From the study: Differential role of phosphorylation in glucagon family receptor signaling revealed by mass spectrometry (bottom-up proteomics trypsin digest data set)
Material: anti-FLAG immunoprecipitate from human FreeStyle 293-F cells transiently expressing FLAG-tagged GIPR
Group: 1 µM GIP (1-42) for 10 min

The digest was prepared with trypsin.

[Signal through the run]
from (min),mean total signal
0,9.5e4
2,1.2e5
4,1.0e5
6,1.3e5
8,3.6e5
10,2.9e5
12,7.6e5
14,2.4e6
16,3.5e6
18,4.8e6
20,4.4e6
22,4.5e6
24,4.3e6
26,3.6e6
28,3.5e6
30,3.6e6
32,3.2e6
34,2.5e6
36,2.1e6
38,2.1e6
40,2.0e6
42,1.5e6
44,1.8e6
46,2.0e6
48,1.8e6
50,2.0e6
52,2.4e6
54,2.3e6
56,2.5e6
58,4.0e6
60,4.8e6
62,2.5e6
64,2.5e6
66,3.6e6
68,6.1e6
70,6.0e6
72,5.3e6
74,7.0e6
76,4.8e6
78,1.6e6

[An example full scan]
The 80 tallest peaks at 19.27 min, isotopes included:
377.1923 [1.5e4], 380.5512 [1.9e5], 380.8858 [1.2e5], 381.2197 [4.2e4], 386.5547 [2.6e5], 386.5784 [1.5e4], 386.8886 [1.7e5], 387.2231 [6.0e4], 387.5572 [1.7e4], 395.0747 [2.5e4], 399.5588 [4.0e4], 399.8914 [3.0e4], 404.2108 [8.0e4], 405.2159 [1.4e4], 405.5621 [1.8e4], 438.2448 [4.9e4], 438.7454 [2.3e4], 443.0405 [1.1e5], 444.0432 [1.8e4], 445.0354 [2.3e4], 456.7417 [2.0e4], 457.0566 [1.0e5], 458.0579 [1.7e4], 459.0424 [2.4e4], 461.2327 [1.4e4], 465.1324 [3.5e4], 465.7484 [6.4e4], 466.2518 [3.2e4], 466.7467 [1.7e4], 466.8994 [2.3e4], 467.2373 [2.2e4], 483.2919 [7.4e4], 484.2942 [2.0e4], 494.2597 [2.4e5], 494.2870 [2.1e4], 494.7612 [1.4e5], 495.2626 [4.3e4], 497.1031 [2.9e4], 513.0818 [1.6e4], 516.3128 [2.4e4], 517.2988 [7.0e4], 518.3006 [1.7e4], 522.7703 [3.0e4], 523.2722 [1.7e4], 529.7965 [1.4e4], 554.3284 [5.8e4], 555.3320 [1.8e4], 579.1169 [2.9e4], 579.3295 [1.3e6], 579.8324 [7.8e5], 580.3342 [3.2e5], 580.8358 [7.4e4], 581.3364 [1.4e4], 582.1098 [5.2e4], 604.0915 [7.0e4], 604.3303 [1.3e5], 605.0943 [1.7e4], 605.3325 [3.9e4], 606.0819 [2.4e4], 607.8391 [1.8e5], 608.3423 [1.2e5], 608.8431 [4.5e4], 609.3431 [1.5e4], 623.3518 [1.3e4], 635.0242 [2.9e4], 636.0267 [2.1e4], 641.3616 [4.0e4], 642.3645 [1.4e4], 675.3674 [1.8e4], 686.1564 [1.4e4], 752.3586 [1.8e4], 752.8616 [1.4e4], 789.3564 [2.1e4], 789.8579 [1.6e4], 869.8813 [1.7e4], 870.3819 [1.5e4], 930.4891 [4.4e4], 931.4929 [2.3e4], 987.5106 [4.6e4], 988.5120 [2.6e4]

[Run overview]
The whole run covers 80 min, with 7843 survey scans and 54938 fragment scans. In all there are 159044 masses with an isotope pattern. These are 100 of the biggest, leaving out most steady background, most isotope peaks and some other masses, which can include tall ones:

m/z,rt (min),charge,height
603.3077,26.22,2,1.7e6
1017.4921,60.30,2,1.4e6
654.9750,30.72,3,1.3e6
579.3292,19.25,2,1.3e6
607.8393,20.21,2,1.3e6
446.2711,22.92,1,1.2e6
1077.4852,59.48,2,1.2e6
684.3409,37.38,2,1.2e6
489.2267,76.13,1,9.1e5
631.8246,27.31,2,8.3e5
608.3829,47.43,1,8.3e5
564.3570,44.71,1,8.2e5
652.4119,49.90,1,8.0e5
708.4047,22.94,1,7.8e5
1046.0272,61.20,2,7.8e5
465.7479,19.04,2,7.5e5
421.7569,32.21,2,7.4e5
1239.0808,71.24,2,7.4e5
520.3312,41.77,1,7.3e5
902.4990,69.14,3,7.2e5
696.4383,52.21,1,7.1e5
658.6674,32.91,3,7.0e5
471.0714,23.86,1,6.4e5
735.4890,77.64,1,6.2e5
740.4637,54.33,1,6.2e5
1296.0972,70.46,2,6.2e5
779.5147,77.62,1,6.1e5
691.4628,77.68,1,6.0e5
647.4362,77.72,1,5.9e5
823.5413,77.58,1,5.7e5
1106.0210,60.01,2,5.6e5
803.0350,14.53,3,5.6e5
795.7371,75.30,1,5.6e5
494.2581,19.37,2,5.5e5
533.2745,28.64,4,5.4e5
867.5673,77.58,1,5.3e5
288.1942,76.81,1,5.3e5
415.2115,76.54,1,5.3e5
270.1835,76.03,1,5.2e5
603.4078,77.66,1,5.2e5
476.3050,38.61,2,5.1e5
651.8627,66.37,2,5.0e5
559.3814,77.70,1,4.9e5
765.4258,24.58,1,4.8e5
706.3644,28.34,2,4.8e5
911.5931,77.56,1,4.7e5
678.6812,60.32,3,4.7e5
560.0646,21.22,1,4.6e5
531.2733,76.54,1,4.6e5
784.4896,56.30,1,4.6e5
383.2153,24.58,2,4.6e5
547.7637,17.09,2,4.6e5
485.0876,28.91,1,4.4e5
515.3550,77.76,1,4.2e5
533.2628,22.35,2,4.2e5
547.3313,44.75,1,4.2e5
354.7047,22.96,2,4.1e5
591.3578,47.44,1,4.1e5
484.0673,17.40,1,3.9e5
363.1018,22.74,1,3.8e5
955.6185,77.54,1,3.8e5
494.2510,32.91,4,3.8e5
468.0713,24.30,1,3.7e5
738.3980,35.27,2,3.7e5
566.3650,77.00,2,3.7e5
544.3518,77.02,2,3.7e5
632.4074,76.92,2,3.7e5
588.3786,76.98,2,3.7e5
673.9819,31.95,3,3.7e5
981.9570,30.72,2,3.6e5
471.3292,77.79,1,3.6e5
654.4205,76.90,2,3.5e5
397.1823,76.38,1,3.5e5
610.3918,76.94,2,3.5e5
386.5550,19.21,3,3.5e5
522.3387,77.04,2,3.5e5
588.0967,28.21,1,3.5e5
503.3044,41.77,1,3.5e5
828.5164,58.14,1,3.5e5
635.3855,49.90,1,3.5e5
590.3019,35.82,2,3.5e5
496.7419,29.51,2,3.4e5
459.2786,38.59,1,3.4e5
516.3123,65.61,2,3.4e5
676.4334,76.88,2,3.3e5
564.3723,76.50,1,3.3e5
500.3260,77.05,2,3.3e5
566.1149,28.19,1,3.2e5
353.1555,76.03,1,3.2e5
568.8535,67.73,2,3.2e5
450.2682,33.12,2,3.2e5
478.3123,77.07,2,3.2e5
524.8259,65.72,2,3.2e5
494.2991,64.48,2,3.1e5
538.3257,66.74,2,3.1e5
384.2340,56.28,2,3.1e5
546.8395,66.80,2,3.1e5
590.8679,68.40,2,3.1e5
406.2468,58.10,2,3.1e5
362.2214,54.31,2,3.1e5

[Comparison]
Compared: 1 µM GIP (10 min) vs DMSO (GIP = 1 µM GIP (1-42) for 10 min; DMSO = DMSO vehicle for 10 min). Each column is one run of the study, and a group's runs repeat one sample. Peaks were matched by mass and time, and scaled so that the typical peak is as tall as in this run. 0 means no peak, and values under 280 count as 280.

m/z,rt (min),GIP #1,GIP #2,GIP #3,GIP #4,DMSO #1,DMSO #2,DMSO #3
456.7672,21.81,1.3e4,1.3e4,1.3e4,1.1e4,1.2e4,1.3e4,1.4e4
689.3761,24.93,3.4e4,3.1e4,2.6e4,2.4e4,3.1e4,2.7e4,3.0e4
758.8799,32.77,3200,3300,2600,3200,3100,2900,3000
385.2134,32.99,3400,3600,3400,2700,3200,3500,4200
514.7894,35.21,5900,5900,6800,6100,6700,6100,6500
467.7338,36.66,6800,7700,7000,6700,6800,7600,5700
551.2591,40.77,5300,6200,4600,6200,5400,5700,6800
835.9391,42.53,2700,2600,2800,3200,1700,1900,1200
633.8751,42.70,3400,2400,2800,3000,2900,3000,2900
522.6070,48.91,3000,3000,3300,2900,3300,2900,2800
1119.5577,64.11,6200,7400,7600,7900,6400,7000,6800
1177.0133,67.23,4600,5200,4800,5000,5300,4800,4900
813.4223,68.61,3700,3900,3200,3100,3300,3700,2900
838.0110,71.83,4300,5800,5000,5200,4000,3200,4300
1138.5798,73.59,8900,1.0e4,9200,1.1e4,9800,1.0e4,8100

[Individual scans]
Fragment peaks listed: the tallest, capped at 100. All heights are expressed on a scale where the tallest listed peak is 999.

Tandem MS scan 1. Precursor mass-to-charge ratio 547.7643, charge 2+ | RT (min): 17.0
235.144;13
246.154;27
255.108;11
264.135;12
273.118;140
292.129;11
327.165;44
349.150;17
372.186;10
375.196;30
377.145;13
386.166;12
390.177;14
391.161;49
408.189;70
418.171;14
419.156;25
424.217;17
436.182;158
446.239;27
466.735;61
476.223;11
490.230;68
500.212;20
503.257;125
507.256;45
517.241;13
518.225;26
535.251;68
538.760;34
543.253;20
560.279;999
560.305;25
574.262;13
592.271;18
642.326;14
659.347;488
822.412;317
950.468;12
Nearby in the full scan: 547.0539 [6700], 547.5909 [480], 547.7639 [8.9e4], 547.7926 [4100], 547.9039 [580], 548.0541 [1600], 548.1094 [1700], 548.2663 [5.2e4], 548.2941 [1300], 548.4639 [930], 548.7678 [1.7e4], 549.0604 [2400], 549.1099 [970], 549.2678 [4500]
Marked peaks: 246.154 y2, 255.108 b3-18, 264.135 internal QY-28, 273.118 b3, 292.129 internal QY, 349.150 internal GQY, 375.196 y3, 408.189 a4, 418.171 b4-18, 419.156 b4-17, 436.182 b4, 446.239 y4, 466.735 y9-18^2, 503.257 y5, 507.256 a5, 517.241 b5-18, 518.225 b5-17, 535.251 b5, 538.760 prec-18^2, 543.253 y6-17, 560.279 y6, 574.262 b6-18, 592.271 b6, 642.326 y7-17, 659.347 y7, 822.412 y8, 950.468 y9
Putative peptide: SGQYVGGAEAR (near certain)
From: Streptavidin (P22629, Streptomyces avidinii), a common contaminant

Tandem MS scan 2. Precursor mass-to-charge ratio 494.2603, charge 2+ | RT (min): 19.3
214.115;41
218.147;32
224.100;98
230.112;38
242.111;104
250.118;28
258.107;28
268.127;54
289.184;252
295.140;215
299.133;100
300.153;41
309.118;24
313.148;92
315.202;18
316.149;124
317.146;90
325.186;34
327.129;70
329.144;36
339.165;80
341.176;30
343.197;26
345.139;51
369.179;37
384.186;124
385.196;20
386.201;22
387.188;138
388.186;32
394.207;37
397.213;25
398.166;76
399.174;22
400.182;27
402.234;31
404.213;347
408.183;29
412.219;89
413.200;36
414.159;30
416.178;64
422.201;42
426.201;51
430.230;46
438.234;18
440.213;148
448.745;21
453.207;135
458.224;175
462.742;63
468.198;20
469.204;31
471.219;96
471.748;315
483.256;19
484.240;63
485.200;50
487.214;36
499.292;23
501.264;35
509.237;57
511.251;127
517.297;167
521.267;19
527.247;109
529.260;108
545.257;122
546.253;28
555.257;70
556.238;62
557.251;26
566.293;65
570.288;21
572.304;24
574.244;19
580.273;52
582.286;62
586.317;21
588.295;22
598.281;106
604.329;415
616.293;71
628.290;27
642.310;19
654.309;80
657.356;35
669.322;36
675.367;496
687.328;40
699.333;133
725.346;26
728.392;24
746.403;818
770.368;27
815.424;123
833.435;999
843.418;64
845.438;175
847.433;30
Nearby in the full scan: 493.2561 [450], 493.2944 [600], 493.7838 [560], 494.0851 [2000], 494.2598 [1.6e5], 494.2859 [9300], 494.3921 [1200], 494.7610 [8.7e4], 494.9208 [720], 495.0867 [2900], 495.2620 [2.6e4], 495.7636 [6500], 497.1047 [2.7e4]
Marked peaks: 218.147 y2, 289.184 y3, 386.201 y4-18, 387.188 y4-17, 400.182 b4, 404.213 y4, 430.230 y9^2, 453.207 b5-18, 471.219 b5, 499.292 y5-18, 517.297 y5, 566.293 b6-18, 699.333 b7, 770.368 b8
Putative peptide: QAAEALDAAK (near certain)
From: Intestinal-type alkaline phosphatase (ALPI, P09923)

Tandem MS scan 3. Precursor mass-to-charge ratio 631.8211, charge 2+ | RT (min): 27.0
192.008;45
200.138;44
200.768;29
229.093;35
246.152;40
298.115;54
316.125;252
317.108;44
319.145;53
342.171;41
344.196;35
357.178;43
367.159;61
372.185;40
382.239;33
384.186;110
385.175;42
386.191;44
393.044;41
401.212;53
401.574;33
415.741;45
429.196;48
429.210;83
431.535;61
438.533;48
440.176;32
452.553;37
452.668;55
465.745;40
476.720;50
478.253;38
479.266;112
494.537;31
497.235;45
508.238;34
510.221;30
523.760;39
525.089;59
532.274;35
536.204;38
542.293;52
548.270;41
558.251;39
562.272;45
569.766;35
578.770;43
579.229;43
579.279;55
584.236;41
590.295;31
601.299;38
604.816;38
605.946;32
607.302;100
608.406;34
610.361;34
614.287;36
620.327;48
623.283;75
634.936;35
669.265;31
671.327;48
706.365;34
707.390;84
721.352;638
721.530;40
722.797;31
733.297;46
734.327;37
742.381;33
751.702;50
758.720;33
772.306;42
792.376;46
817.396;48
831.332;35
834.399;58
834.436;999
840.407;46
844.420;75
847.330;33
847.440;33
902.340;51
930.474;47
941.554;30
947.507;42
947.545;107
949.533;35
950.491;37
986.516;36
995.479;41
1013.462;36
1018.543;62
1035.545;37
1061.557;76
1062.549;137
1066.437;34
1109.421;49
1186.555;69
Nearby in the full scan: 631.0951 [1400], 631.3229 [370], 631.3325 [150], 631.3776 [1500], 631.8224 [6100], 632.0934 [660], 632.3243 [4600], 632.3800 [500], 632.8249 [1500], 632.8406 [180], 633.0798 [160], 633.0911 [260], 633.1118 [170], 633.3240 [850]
Marked peaks: 298.115 b3-18, 316.125 b3, 357.178 internal INE, 401.212 a4, 429.210 b4, 465.745 y8-17^2, 478.253 y4, 542.293 b5, 607.302 y5, 721.352 y6, 817.396 y7-17, 834.436 y7, 930.474 y8-17, 947.507 y8, 1061.557 y9
Putative peptide: SNNIINETTTR (near certain)
From: Structural maintenance of chromosomes protein 4 (SMC4, Q9NTJ3)

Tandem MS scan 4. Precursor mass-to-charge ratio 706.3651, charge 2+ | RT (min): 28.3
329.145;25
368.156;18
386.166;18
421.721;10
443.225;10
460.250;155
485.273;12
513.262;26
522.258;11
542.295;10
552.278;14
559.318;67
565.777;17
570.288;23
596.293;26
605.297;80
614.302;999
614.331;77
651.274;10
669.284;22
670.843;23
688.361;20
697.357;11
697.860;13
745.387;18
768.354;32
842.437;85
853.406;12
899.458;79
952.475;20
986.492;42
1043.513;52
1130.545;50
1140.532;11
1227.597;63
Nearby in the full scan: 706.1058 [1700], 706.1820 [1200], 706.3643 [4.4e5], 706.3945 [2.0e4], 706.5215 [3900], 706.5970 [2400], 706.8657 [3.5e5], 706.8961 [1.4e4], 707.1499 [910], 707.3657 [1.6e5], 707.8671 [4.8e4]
Marked peaks: 329.145 internal PSGS, 386.166 internal PSGSG, 421.721 y8^2, 443.225 y4-17, 460.250 y4, 485.273 a6, 513.262 b6, 522.258 y11^2, 542.295 y5-17, 552.278 b7-18, 559.318 y5, 565.777 y12^2, 570.288 b7, 605.297 y13-18^2, 614.302 y13^2, 670.843 y14^2, 688.361 y6, 697.357 prec-18^2, 697.860 prec-18^2 isotope, 745.387 y7, 842.437 y8, 853.406 b10, 899.458 y9, 952.475 b11, 986.492 y10, 1043.513 y11, 1130.545 y12, 1227.597 y13
Putative peptide: ALPSGSGPGEVPTSR (near certain)
From: Gastric inhibitory polypeptide receptor (GIPR, P48546)

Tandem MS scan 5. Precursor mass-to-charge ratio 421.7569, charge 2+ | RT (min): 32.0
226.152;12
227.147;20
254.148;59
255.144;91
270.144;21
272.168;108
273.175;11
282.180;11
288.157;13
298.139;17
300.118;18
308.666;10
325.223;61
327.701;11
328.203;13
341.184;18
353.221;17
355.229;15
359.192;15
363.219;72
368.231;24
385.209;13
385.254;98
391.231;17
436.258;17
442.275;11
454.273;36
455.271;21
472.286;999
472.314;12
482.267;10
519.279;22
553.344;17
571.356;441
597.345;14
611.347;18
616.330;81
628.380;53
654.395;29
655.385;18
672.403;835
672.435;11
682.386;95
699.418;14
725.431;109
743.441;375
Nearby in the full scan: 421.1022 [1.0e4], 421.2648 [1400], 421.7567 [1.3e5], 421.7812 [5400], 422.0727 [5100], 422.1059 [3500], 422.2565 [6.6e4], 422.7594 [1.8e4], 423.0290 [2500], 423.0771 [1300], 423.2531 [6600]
Marked peaks: 254.148 b3-18, 255.144 y2-17, 270.144 internal TVS-18, 272.168 y2, 288.157 internal TVS, 327.701 y6-18^2, 353.221 b4-18, 359.192 internal ATVS, 363.219 y7-18^2, 368.231 y3-17, 385.254 y3, 454.273 y4-18, 472.286 y4, 654.395 y6-18, 655.385 y6-17, 672.403 y6, 725.431 y7-18, 743.441 y7
Putative peptide: VATVSLPR (near certain)
From: Trypsin (P00761, Sus scrofa), a common contaminant

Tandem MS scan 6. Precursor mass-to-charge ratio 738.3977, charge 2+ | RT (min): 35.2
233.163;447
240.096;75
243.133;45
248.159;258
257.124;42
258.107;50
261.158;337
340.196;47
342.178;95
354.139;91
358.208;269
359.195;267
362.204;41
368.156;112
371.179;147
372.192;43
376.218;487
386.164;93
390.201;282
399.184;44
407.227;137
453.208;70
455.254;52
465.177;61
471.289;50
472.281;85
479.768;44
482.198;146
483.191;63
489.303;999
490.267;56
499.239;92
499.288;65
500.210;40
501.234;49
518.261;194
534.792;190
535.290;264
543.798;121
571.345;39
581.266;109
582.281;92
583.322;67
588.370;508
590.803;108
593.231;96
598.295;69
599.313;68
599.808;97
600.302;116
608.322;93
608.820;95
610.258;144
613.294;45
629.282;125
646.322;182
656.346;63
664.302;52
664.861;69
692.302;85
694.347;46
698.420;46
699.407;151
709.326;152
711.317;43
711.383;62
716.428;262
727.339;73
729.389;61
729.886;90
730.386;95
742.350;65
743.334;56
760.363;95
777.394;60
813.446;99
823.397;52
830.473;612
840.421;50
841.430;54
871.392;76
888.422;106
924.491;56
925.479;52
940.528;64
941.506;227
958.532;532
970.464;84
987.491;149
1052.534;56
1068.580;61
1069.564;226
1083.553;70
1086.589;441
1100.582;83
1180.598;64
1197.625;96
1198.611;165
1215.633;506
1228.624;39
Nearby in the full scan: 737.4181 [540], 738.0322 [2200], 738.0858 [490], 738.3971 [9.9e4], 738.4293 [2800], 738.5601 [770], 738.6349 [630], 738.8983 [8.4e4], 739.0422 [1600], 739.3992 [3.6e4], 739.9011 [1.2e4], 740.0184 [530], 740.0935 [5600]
Marked peaks: 233.163 a2, 240.096 internal EQ-18, 243.133 internal LE, 248.159 y2, 257.124 internal QQ, 258.107 internal EQ, 261.158 b2, 342.178 internal NQV, 358.208 y3-18, 359.195 y3-17, 362.204 a3, 368.156 internal EQQ-18, 372.192 b3-18, 376.218 y3, 386.164 internal EQQ, 390.201 b3, 407.227 y7-17^2, 471.289 y4-18, 472.281 y4-17, 479.768 y8^2, 489.303 y4, 490.267 a4, 500.210 internal EQQN, 501.234 b4-17, 518.261 b4, 534.792 y9-18^2, 535.290 y9-17^2, 543.798 y9^2, 571.345 y5-17, 588.370 y5, 599.313 y10-18^2, 599.808 y10-17^2, 608.322 y10^2, 608.820 y10^2 isotope, 646.322 b5, 656.346 y11-17^2, 664.861 y11^2, 698.420 y6-18, 699.407 y6-17, 716.428 y6, 729.389 prec-18^2, 729.886 prec-17^2, 730.386 prec-17^2 isotope, 742.350 b6-18, 743.334 b6-17, 760.363 b6, 813.446 y7-17, 830.473 y7, 871.392 b7-17, 888.422 b7, 940.528 y8-18, 941.506 y8-17, 958.532 y8, 970.464 b8-17, 987.491 b8, 1068.580 y9-18, 1069.564 y9-17, 1083.553 b9-17, 1086.589 y9, 1100.582 b9, 1197.625 y10-18, 1198.611 y10-17, 1215.633 y10, 1228.624 b10
Putative peptide: FLEQQNQVLQTK (near certain)
From: Keratin, type II cytoskeletal 1 (KRT1, P04264) (or a close relative), a common contaminant

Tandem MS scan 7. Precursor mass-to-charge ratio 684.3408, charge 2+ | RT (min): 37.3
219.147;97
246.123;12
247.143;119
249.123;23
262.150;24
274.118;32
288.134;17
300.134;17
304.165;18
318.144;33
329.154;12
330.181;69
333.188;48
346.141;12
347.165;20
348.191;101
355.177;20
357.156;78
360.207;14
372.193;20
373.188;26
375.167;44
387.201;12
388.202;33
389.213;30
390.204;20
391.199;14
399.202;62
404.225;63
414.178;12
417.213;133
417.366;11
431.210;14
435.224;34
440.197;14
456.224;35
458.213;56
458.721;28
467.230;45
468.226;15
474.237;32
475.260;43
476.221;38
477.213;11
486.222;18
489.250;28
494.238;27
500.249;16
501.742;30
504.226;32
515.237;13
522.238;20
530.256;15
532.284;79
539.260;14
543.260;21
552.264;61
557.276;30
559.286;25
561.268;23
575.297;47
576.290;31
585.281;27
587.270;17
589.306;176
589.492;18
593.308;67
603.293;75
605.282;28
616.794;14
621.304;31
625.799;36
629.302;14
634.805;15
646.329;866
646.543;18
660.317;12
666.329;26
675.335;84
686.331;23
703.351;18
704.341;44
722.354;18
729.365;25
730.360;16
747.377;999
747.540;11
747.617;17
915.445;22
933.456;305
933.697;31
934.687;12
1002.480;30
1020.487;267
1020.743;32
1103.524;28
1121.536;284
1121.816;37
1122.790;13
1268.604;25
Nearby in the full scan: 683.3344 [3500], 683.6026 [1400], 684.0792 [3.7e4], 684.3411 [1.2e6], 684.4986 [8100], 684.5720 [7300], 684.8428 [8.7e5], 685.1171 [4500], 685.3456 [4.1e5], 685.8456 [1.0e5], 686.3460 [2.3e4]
Marked peaks: 219.147 a2, 246.123 internal SW-28, 247.143 b2, 249.123 internal FT, 262.150 y2, 274.118 internal SW, 288.134 internal WT, 330.181 b3-18, 333.188 y3, 348.191 b3, 357.156 internal TSW-18, 375.167 internal TSW, 387.201 y4-17, 404.225 y4, 417.213 b4-18, 435.224 b4, 458.721 y10-17^2, 467.230 y10^2, 475.260 y5, 501.742 y11-18^2, 522.238 internal FTSW, 532.284 y6, 552.264 y12-18^2, 561.268 y12^2, 589.306 y7, 593.308 a5, 603.293 b5-18, 621.304 b5, 625.799 y13-18^2, 629.302 y8-17, 634.805 y13^2, 646.329 y8, 675.335 prec-18^2, 704.341 b6-18, 722.354 b6, 729.365 y9-18, 747.377 y9, 915.445 y10-18, 933.456 y10, 1002.480 y11-18, 1020.487 y11, 1103.524 y12-18, 1121.536 y12, 1268.604 y13
Putative peptide: VFTSWTGGGAAASR (near certain)
From: Protease 1 (P15636, Achromobacter lyticus), a common contaminant

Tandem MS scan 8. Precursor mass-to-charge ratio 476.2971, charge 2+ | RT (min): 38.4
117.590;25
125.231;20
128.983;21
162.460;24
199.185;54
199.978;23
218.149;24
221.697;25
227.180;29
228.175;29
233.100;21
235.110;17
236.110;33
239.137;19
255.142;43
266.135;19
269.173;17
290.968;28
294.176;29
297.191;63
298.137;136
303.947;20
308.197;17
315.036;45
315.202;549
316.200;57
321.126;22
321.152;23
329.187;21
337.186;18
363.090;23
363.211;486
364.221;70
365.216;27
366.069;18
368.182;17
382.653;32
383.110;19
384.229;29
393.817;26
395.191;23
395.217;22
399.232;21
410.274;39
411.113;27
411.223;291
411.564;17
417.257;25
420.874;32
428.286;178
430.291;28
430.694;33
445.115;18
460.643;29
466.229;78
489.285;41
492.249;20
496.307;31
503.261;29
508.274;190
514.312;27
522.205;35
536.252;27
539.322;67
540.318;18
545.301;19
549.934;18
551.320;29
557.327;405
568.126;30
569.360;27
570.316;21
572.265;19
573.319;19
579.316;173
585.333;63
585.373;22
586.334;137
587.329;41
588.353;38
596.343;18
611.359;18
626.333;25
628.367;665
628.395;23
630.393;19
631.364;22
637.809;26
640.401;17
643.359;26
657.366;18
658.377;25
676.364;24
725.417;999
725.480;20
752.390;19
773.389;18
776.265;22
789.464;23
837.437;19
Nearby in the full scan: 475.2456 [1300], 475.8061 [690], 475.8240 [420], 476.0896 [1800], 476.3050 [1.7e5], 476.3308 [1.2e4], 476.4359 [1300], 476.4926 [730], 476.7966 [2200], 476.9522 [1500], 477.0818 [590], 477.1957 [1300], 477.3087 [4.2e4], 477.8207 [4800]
Marked peaks: 218.149 y2, 297.191 y3-18, 298.137 internal PAE, 315.202 y3, 363.211 y7^2, 410.274 y4-18, 411.223 internal LPAE, 428.286 y4, 508.274 internal PAELP, 539.322 y5-18, 557.327 y5, 579.316 internal PAELPA, 628.367 y6, 725.417 y7
Putative peptide: LLPAELPAK (near certain)
From: DNA-dependent protein kinase catalytic subunit (PRKDC, P78527)

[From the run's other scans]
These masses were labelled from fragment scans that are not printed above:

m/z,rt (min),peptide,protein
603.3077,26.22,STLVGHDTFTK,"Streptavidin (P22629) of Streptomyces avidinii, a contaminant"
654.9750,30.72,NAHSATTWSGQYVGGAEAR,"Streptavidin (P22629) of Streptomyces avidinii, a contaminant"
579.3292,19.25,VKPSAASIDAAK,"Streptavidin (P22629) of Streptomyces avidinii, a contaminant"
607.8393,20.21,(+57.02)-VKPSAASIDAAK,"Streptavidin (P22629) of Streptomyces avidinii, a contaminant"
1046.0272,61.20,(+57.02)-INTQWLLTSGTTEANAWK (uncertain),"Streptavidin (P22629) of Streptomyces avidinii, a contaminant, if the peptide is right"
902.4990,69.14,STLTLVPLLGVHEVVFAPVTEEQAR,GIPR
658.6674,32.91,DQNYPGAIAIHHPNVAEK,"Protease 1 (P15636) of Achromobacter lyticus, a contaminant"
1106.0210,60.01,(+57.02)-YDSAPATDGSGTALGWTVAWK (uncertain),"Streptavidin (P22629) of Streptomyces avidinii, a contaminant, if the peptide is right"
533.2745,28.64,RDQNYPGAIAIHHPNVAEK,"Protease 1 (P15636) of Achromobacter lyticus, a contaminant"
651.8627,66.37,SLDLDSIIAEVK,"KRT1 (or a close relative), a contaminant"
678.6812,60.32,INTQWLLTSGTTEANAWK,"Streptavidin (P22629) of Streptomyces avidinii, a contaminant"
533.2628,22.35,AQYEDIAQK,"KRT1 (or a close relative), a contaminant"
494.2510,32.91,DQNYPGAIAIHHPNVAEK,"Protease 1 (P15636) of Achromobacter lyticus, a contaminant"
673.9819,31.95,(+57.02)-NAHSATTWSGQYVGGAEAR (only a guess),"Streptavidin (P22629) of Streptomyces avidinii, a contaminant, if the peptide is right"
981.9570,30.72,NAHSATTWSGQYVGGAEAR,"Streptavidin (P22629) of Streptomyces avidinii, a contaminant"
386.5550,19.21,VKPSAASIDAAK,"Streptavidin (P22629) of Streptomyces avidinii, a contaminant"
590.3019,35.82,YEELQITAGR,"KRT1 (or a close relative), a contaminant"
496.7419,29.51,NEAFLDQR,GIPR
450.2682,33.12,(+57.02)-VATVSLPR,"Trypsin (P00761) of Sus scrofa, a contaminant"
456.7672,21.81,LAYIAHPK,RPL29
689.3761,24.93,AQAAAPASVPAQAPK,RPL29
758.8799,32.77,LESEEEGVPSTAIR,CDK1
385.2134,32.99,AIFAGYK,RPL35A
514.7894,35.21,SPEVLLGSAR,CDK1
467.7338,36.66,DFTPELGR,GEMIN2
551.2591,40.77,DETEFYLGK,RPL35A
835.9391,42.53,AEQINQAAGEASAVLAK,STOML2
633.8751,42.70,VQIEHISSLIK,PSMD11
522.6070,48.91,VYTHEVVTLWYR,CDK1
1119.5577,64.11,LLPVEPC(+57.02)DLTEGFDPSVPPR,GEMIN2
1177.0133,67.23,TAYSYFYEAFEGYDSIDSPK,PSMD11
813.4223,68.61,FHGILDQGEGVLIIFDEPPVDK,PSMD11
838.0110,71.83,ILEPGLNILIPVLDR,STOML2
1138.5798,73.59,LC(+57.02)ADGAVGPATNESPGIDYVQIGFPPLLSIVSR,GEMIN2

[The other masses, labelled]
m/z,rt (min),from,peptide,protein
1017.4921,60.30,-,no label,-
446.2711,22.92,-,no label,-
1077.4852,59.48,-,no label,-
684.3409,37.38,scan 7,VFTSWTGGGAAASR,"Protease 1 (P15636) of Achromobacter lyticus, a contaminant"
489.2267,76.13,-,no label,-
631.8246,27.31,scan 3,SNNIINETTTR,SMC4
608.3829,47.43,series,"probably a PEG-type polymer or detergent, one of a series with steps of C2H4O",-
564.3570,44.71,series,"probably a PEG-type polymer or detergent, one of a series with steps of C2H4O",-
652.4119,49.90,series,"probably a PEG-type polymer or detergent, one of a series with steps of C2H4O",-
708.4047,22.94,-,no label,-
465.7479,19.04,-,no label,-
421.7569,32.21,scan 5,VATVSLPR,"Trypsin (P00761) of Sus scrofa, a contaminant"
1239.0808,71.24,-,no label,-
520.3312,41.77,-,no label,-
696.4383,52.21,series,"probably a PEG-type polymer or detergent, one of a series with steps of C2H4O",-
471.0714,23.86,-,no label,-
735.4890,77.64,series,"probably a PEG-type polymer or detergent, one of a series with steps of C2H4O",-
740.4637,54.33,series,"probably a PEG-type polymer or detergent, one of a series with steps of C2H4O",-
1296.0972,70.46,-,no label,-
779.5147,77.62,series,"probably a PEG-type polymer or detergent, one of a series with steps of C2H4O",-
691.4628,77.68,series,"probably a PEG-type polymer or detergent, one of a series with steps of C2H4O",-
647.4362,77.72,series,"probably a PEG-type polymer or detergent, one of a series with steps of C2H4O",-
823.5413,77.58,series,"probably a PEG-type polymer or detergent, one of a series with steps of C2H4O",-
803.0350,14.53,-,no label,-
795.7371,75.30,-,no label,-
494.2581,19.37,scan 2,QAAEALDAAK,ALPI
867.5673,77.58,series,"probably a PEG-type polymer or detergent, one of a series with steps of C2H4O",-
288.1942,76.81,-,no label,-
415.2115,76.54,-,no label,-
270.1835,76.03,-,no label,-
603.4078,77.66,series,"probably a PEG-type polymer or detergent, one of a series with steps of C2H4O",-
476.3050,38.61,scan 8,LLPAELPAK,PRKDC
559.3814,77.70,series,"probably a PEG-type polymer or detergent, one of a series with steps of C2H4O",-
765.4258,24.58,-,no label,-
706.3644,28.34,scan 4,ALPSGSGPGEVPTSR,GIPR
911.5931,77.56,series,"probably a PEG-type polymer or detergent, one of a series with steps of C2H4O",-
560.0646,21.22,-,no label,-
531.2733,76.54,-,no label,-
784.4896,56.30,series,"probably a PEG-type polymer or detergent, one of a series with steps of C2H4O",-
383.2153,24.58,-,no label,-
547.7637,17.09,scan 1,SGQYVGGAEAR,"Streptavidin (P22629) of Streptomyces avidinii, a contaminant"
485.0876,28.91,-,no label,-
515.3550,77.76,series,"probably a PEG-type polymer or detergent, one of a series with steps of C2H4O",-
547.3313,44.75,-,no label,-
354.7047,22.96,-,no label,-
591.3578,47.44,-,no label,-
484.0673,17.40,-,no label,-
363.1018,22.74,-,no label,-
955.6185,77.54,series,"probably a PEG-type polymer or detergent, one of a series with steps of C2H4O",-
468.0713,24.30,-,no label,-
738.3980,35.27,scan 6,FLEQQNQVLQTK,"KRT1 (or a close relative), a contaminant"
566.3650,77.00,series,"probably a PEG-type polymer or detergent, one of a series with steps of C2H4O",-
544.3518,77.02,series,"probably a PEG-type polymer or detergent, one of a series with steps of C2H4O",-
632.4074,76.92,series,"probably a PEG-type polymer or detergent, one of a series with steps of C2H4O",-
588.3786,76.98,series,"probably a PEG-type polymer or detergent, one of a series with steps of C2H4O",-
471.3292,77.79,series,"probably a PEG-type polymer or detergent, one of a series with steps of C2H4O",-
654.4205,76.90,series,"probably a PEG-type polymer or detergent, one of a series with steps of C2H4O",-
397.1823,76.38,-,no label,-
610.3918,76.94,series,"probably a PEG-type polymer or detergent, one of a series with steps of C2H4O",-
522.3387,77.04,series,"probably a PEG-type polymer or detergent, one of a series with steps of C2H4O",-
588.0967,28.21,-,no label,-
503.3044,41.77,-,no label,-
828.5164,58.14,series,"probably a PEG-type polymer or detergent, one of a series with steps of C2H4O",-
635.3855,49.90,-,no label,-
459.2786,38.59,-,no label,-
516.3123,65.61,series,"probably a PEG-type polymer or detergent, one of a series with steps of C2H4O",-
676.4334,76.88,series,"probably a PEG-type polymer or detergent, one of a series with steps of C2H4O",-
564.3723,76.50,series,"probably a PEG-type polymer or detergent, one of a series with steps of C2H4O",-
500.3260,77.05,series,"probably a PEG-type polymer or detergent, one of a series with steps of C2H4O",-
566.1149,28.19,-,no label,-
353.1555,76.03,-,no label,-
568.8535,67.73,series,"probably a PEG-type polymer or detergent, one of a series with steps of C2H4O",-
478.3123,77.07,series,"probably a PEG-type polymer or detergent, one of a series with steps of C2H4O",-
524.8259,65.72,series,"probably a PEG-type polymer or detergent, one of a series with steps of C2H4O",-
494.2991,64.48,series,"probably a PEG-type polymer or detergent, one of a series with steps of C2H4O",-
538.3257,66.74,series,"probably a PEG-type polymer or detergent, one of a series with steps of C2H4O",-
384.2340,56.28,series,"probably a PEG-type polymer or detergent, one of a series with steps of C2H4O",-
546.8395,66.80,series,"probably a PEG-type polymer or detergent, one of a series with steps of C2H4O",-
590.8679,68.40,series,"probably a PEG-type polymer or detergent, one of a series with steps of C2H4O",-
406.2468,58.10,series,"probably a PEG-type polymer or detergent, one of a series with steps of C2H4O",-
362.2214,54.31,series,"probably a PEG-type polymer or detergent, one of a series with steps of C2H4O",-

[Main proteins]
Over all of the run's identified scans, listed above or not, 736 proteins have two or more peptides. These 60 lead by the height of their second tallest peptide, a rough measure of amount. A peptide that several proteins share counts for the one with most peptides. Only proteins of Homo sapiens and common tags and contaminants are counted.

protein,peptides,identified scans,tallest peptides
"Streptavidin (P22629, Streptomyces avidinii), a common contaminant",66,872,1.7e6 1.3e6 1.3e6
"Protease 1 (P15636, Achromobacter lyticus), a common contaminant",59,424,1.2e6 7.0e5 5.6e5
"Gastric inhibitory polypeptide receptor (GIPR, P48546)",51,225,7.2e5 4.8e5 3.4e5
"Keratin, type II cytoskeletal 1 (KRT1, P04264), a common contaminant",77,329,5.0e5 4.2e5 3.7e5
"Heat shock 70 kDa protein 1A (HSPA1A, P0DMV8)",64,421,2.7e5 2.7e5 2.5e5
"Keratin, type I cytoskeletal 10 (KRT10, P13645), a common contaminant",64,226,2.8e5 2.2e5 1.8e5
"Keratin, type I cytoskeletal 9 (KRT9, P35527), a common contaminant",56,231,2.2e5 2.1e5 2.0e5
"Keratin, type II cytoskeletal 2 epidermal (KRT2, P35908), a common contaminant",66,202,2.8e5 2.1e5 1.7e5
"Tubulin alpha-1A chain (TUBA1A, Q71U36) (or a close relative)",40,206,2.0e5 1.9e5 1.8e5
"Albumin (ALB, P02769, Bos taurus), a common contaminant",55,316,1.4e5 1.2e5 1.2e5
"Tubulin beta chain (TUBB, P07437)",42,261,1.3e5 1.2e5 8.3e4
"Actin, cytoplasmic 2 (ACTG1, P63261)",26,125,1.3e5 1.2e5 8.7e4
"Elongation factor 1-alpha 1 (EEF1A1, P68104) (or a close relative)",24,111,1.1e5 1.1e5 9.5e4
"Trypsin (P00761, Sus scrofa), a common contaminant",13,39,7.4e5 1.1e5 3.8e4
"Ubiquitin-ribosomal protein eS31 fusion protein (RPS27A, P62979)",10,37,1.2e5 1.1e5 8.2e4
"Lipoamide acyltransferase component of branched-chain alpha-keto acid dehydrogenase complex, mitochondrial (DBT, P11182)",32,180,1.2e5 1.0e5 8.1e4
"Dihydrolipoyllysine-residue acetyltransferase component of pyruvate dehydrogenase complex, mitochondrial (DLAT, P10515)",24,150,7.3e4 7.2e4 5.9e4
"Methylcrotonoyl-CoA carboxylase beta chain, mitochondrial (MCCC2, Q9HCC0)",45,243,9.9e4 6.2e4 5.5e4
"Keratin, type II cytoskeletal 5 (KRT5, P13647), a common contaminant",33,77,8.7e4 6.0e4 4.6e4
"Tubulin alpha-1B chain (TUBA1B, P68363) (or a close relative)",3,14,1.2e5 5.9e4 3300
"Small ribosomal subunit protein uS13 (RPS18, P62269)",12,51,8.0e4 5.2e4 5.1e4
"ADP/ATP translocase 2 (SLC25A5, P05141)",24,66,9.2e4 5.1e4 3.6e4
"Myosin light polypeptide 6 (MYL6, P60660)",8,31,5.5e4 5.0e4 4.8e4
"BAG family molecular chaperone regulator 2 (BAG2, O95816)",16,43,6.5e4 4.9e4 4.9e4
"Heterogeneous nuclear ribonucleoproteins C1/C2 (HNRNPC, P07910)",14,45,5.1e4 4.3e4 3.5e4
"Splicing factor, proline- and glutamine-rich (SFPQ, P23246)",26,86,4.8e4 3.8e4 3.1e4
"Small ribosomal subunit protein eS25 (RPS25, P62851)",4,16,3.9e4 3.7e4 3.5e4
"Barrier-to-autointegration factor (BANF1, O75531)",4,14,6.5e4 3.7e4 3.0e4
"Keratin, type I cytoskeletal 14 (KRT14, P02533), a common contaminant",35,80,4.2e4 3.6e4 3.2e4
"Myosin regulatory light chain 12A (MYL12A, P19105) (or a close relative)",9,37,4.0e4 3.6e4 2.4e4
"Small ribosomal subunit protein eS19 (RPS19, P39019)",10,29,4.2e4 3.6e4 3.2e4
"Large ribosomal subunit protein P2 (RPLP2, P05387)",9,30,5.0e4 3.5e4 2.0e4
"Propionyl-CoA carboxylase beta chain, mitochondrial (PCCB, P05166)",28,139,4.5e4 3.3e4 3.1e4
"Vimentin (VIM, P08670)",32,87,9.2e4 3.3e4 2.5e4
"Calmodulin-1 (CALM1, P0DP23)",8,19,3.5e4 3.3e4 2.8e4
"Small ribosomal subunit protein uS3 (RPS3, P23396)",17,50,3.2e4 3.2e4 2.3e4
"Elongation factor 1-delta (EEF1D, P29692)",18,47,3.4e4 3.2e4 2.3e4
"Myosin-9 (MYH9, P35579)",114,344,4.0e4 3.1e4 2.9e4
"Heat shock cognate 71 kDa protein (HSPA8, P11142)",31,115,4.8e4 3.1e4 3.0e4
"Elongation factor 1-gamma (EEF1G, P26641)",33,109,5.2e4 3.0e4 2.7e4
"Histone H2AX (H2AX, P16104) (or a close relative)",5,17,3.4e4 3.0e4 2.8e4
"Sarcoplasmic/endoplasmic reticulum calcium ATPase 2 (ATP2A2, P16615)",46,141,3.9e4 2.9e4 2.8e4
"Small ribosomal subunit protein eS7 (RPS7, P62081)",8,19,3.9e4 2.9e4 2.2e4
"Reticulocalbin-2 (RCN2, Q14257)",21,76,3.3e4 2.7e4 2.7e4
"Small ribosomal subunit protein uS7 (RPS5, P46782)",11,36,7.0e4 2.7e4 2.1e4
"Elongation factor 1-beta (EEF1B2, P24534)",9,33,2.7e4 2.6e4 2.3e4
"Large ribosomal subunit protein eL22 (RPL22, P35268)",4,11,3.3e4 2.5e4 8400
"Histone H1.2 (H1-2, P16403)",4,8,2.8e4 2.5e4 1.3e4
"Keratin, type II cytoskeletal 6A (KRT6A, P02538), a common contaminant",22,47,3.0e4 2.3e4 2.2e4
"Transmembrane protein 160 (TMEM160, Q9NX00)",5,20,2.8e4 2.3e4 1.8e4
"Large ribosomal subunit protein eL38 (RPL38, P63173)",3,19,8.1e4 2.3e4 1.1e4
"Small ribosomal subunit protein eS10 (RPS10, P46783)",13,56,1.2e5 2.2e4 1.9e4
"Large ribosomal subunit protein eL13 (RPL13, P26373)",6,16,8.7e4 2.2e4 1.3e4
"Stress-70 protein, mitochondrial (HSPA9, P38646)",25,85,2.2e4 2.0e4 2.0e4
"Importin subunit beta-1 (KPNB1, Q14974)",31,72,2.0e4 2.0e4 1.7e4
"Keratin, type I cytoskeletal 16 (KRT16, P08779), a common contaminant",21,45,3.0e4 2.0e4 1.7e4
"Complement component 1 Q subcomponent-binding protein, mitochondrial (C1QBP, Q07021)",4,16,2.8e4 2.0e4 5900
"Large ribosomal subunit protein P1 (RPLP1, P05386)",4,8,2.6e4 2.0e4 4600
"Dermcidin (DCD, P81605), a common contaminant",2,5,2.3e4 2.0e4
"Small ribosomal subunit protein uS15 (RPS13, P62277)",7,22,1.9e4 1.9e4 1.3e4

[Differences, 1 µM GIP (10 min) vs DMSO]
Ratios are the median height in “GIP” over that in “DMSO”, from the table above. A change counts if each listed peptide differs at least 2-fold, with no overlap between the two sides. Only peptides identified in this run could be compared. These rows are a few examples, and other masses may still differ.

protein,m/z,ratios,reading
"Stomatin-like protein 2, mitochondrial (STOML2, Q9UJZ1)","838.0110, 835.9391","1.3, 1.6",no clear change
"Cyclin-dependent kinase 1 (CDK1, P06493)","514.7894, 758.8799, 522.6070","0.92, 1.1, 1",no clear change
"Gem-associated protein 2 (GEMIN2, O14893)","1138.5798, 467.7338, 1119.5577","0.98, 1, 1.1",no clear change
"26S proteasome non-ATPase regulatory subunit 11 (PSMD11, O00231)","1177.0133, 813.4223, 633.8751","1, 1, 1",no clear change
"Large ribosomal subunit protein eL33 (RPL35A, P18077)","551.2591, 385.2134","1, 0.97",no clear change
"Large ribosomal subunit protein eL29 (RPL29, P47914)","689.3761, 456.7672","0.95, 1",no clear change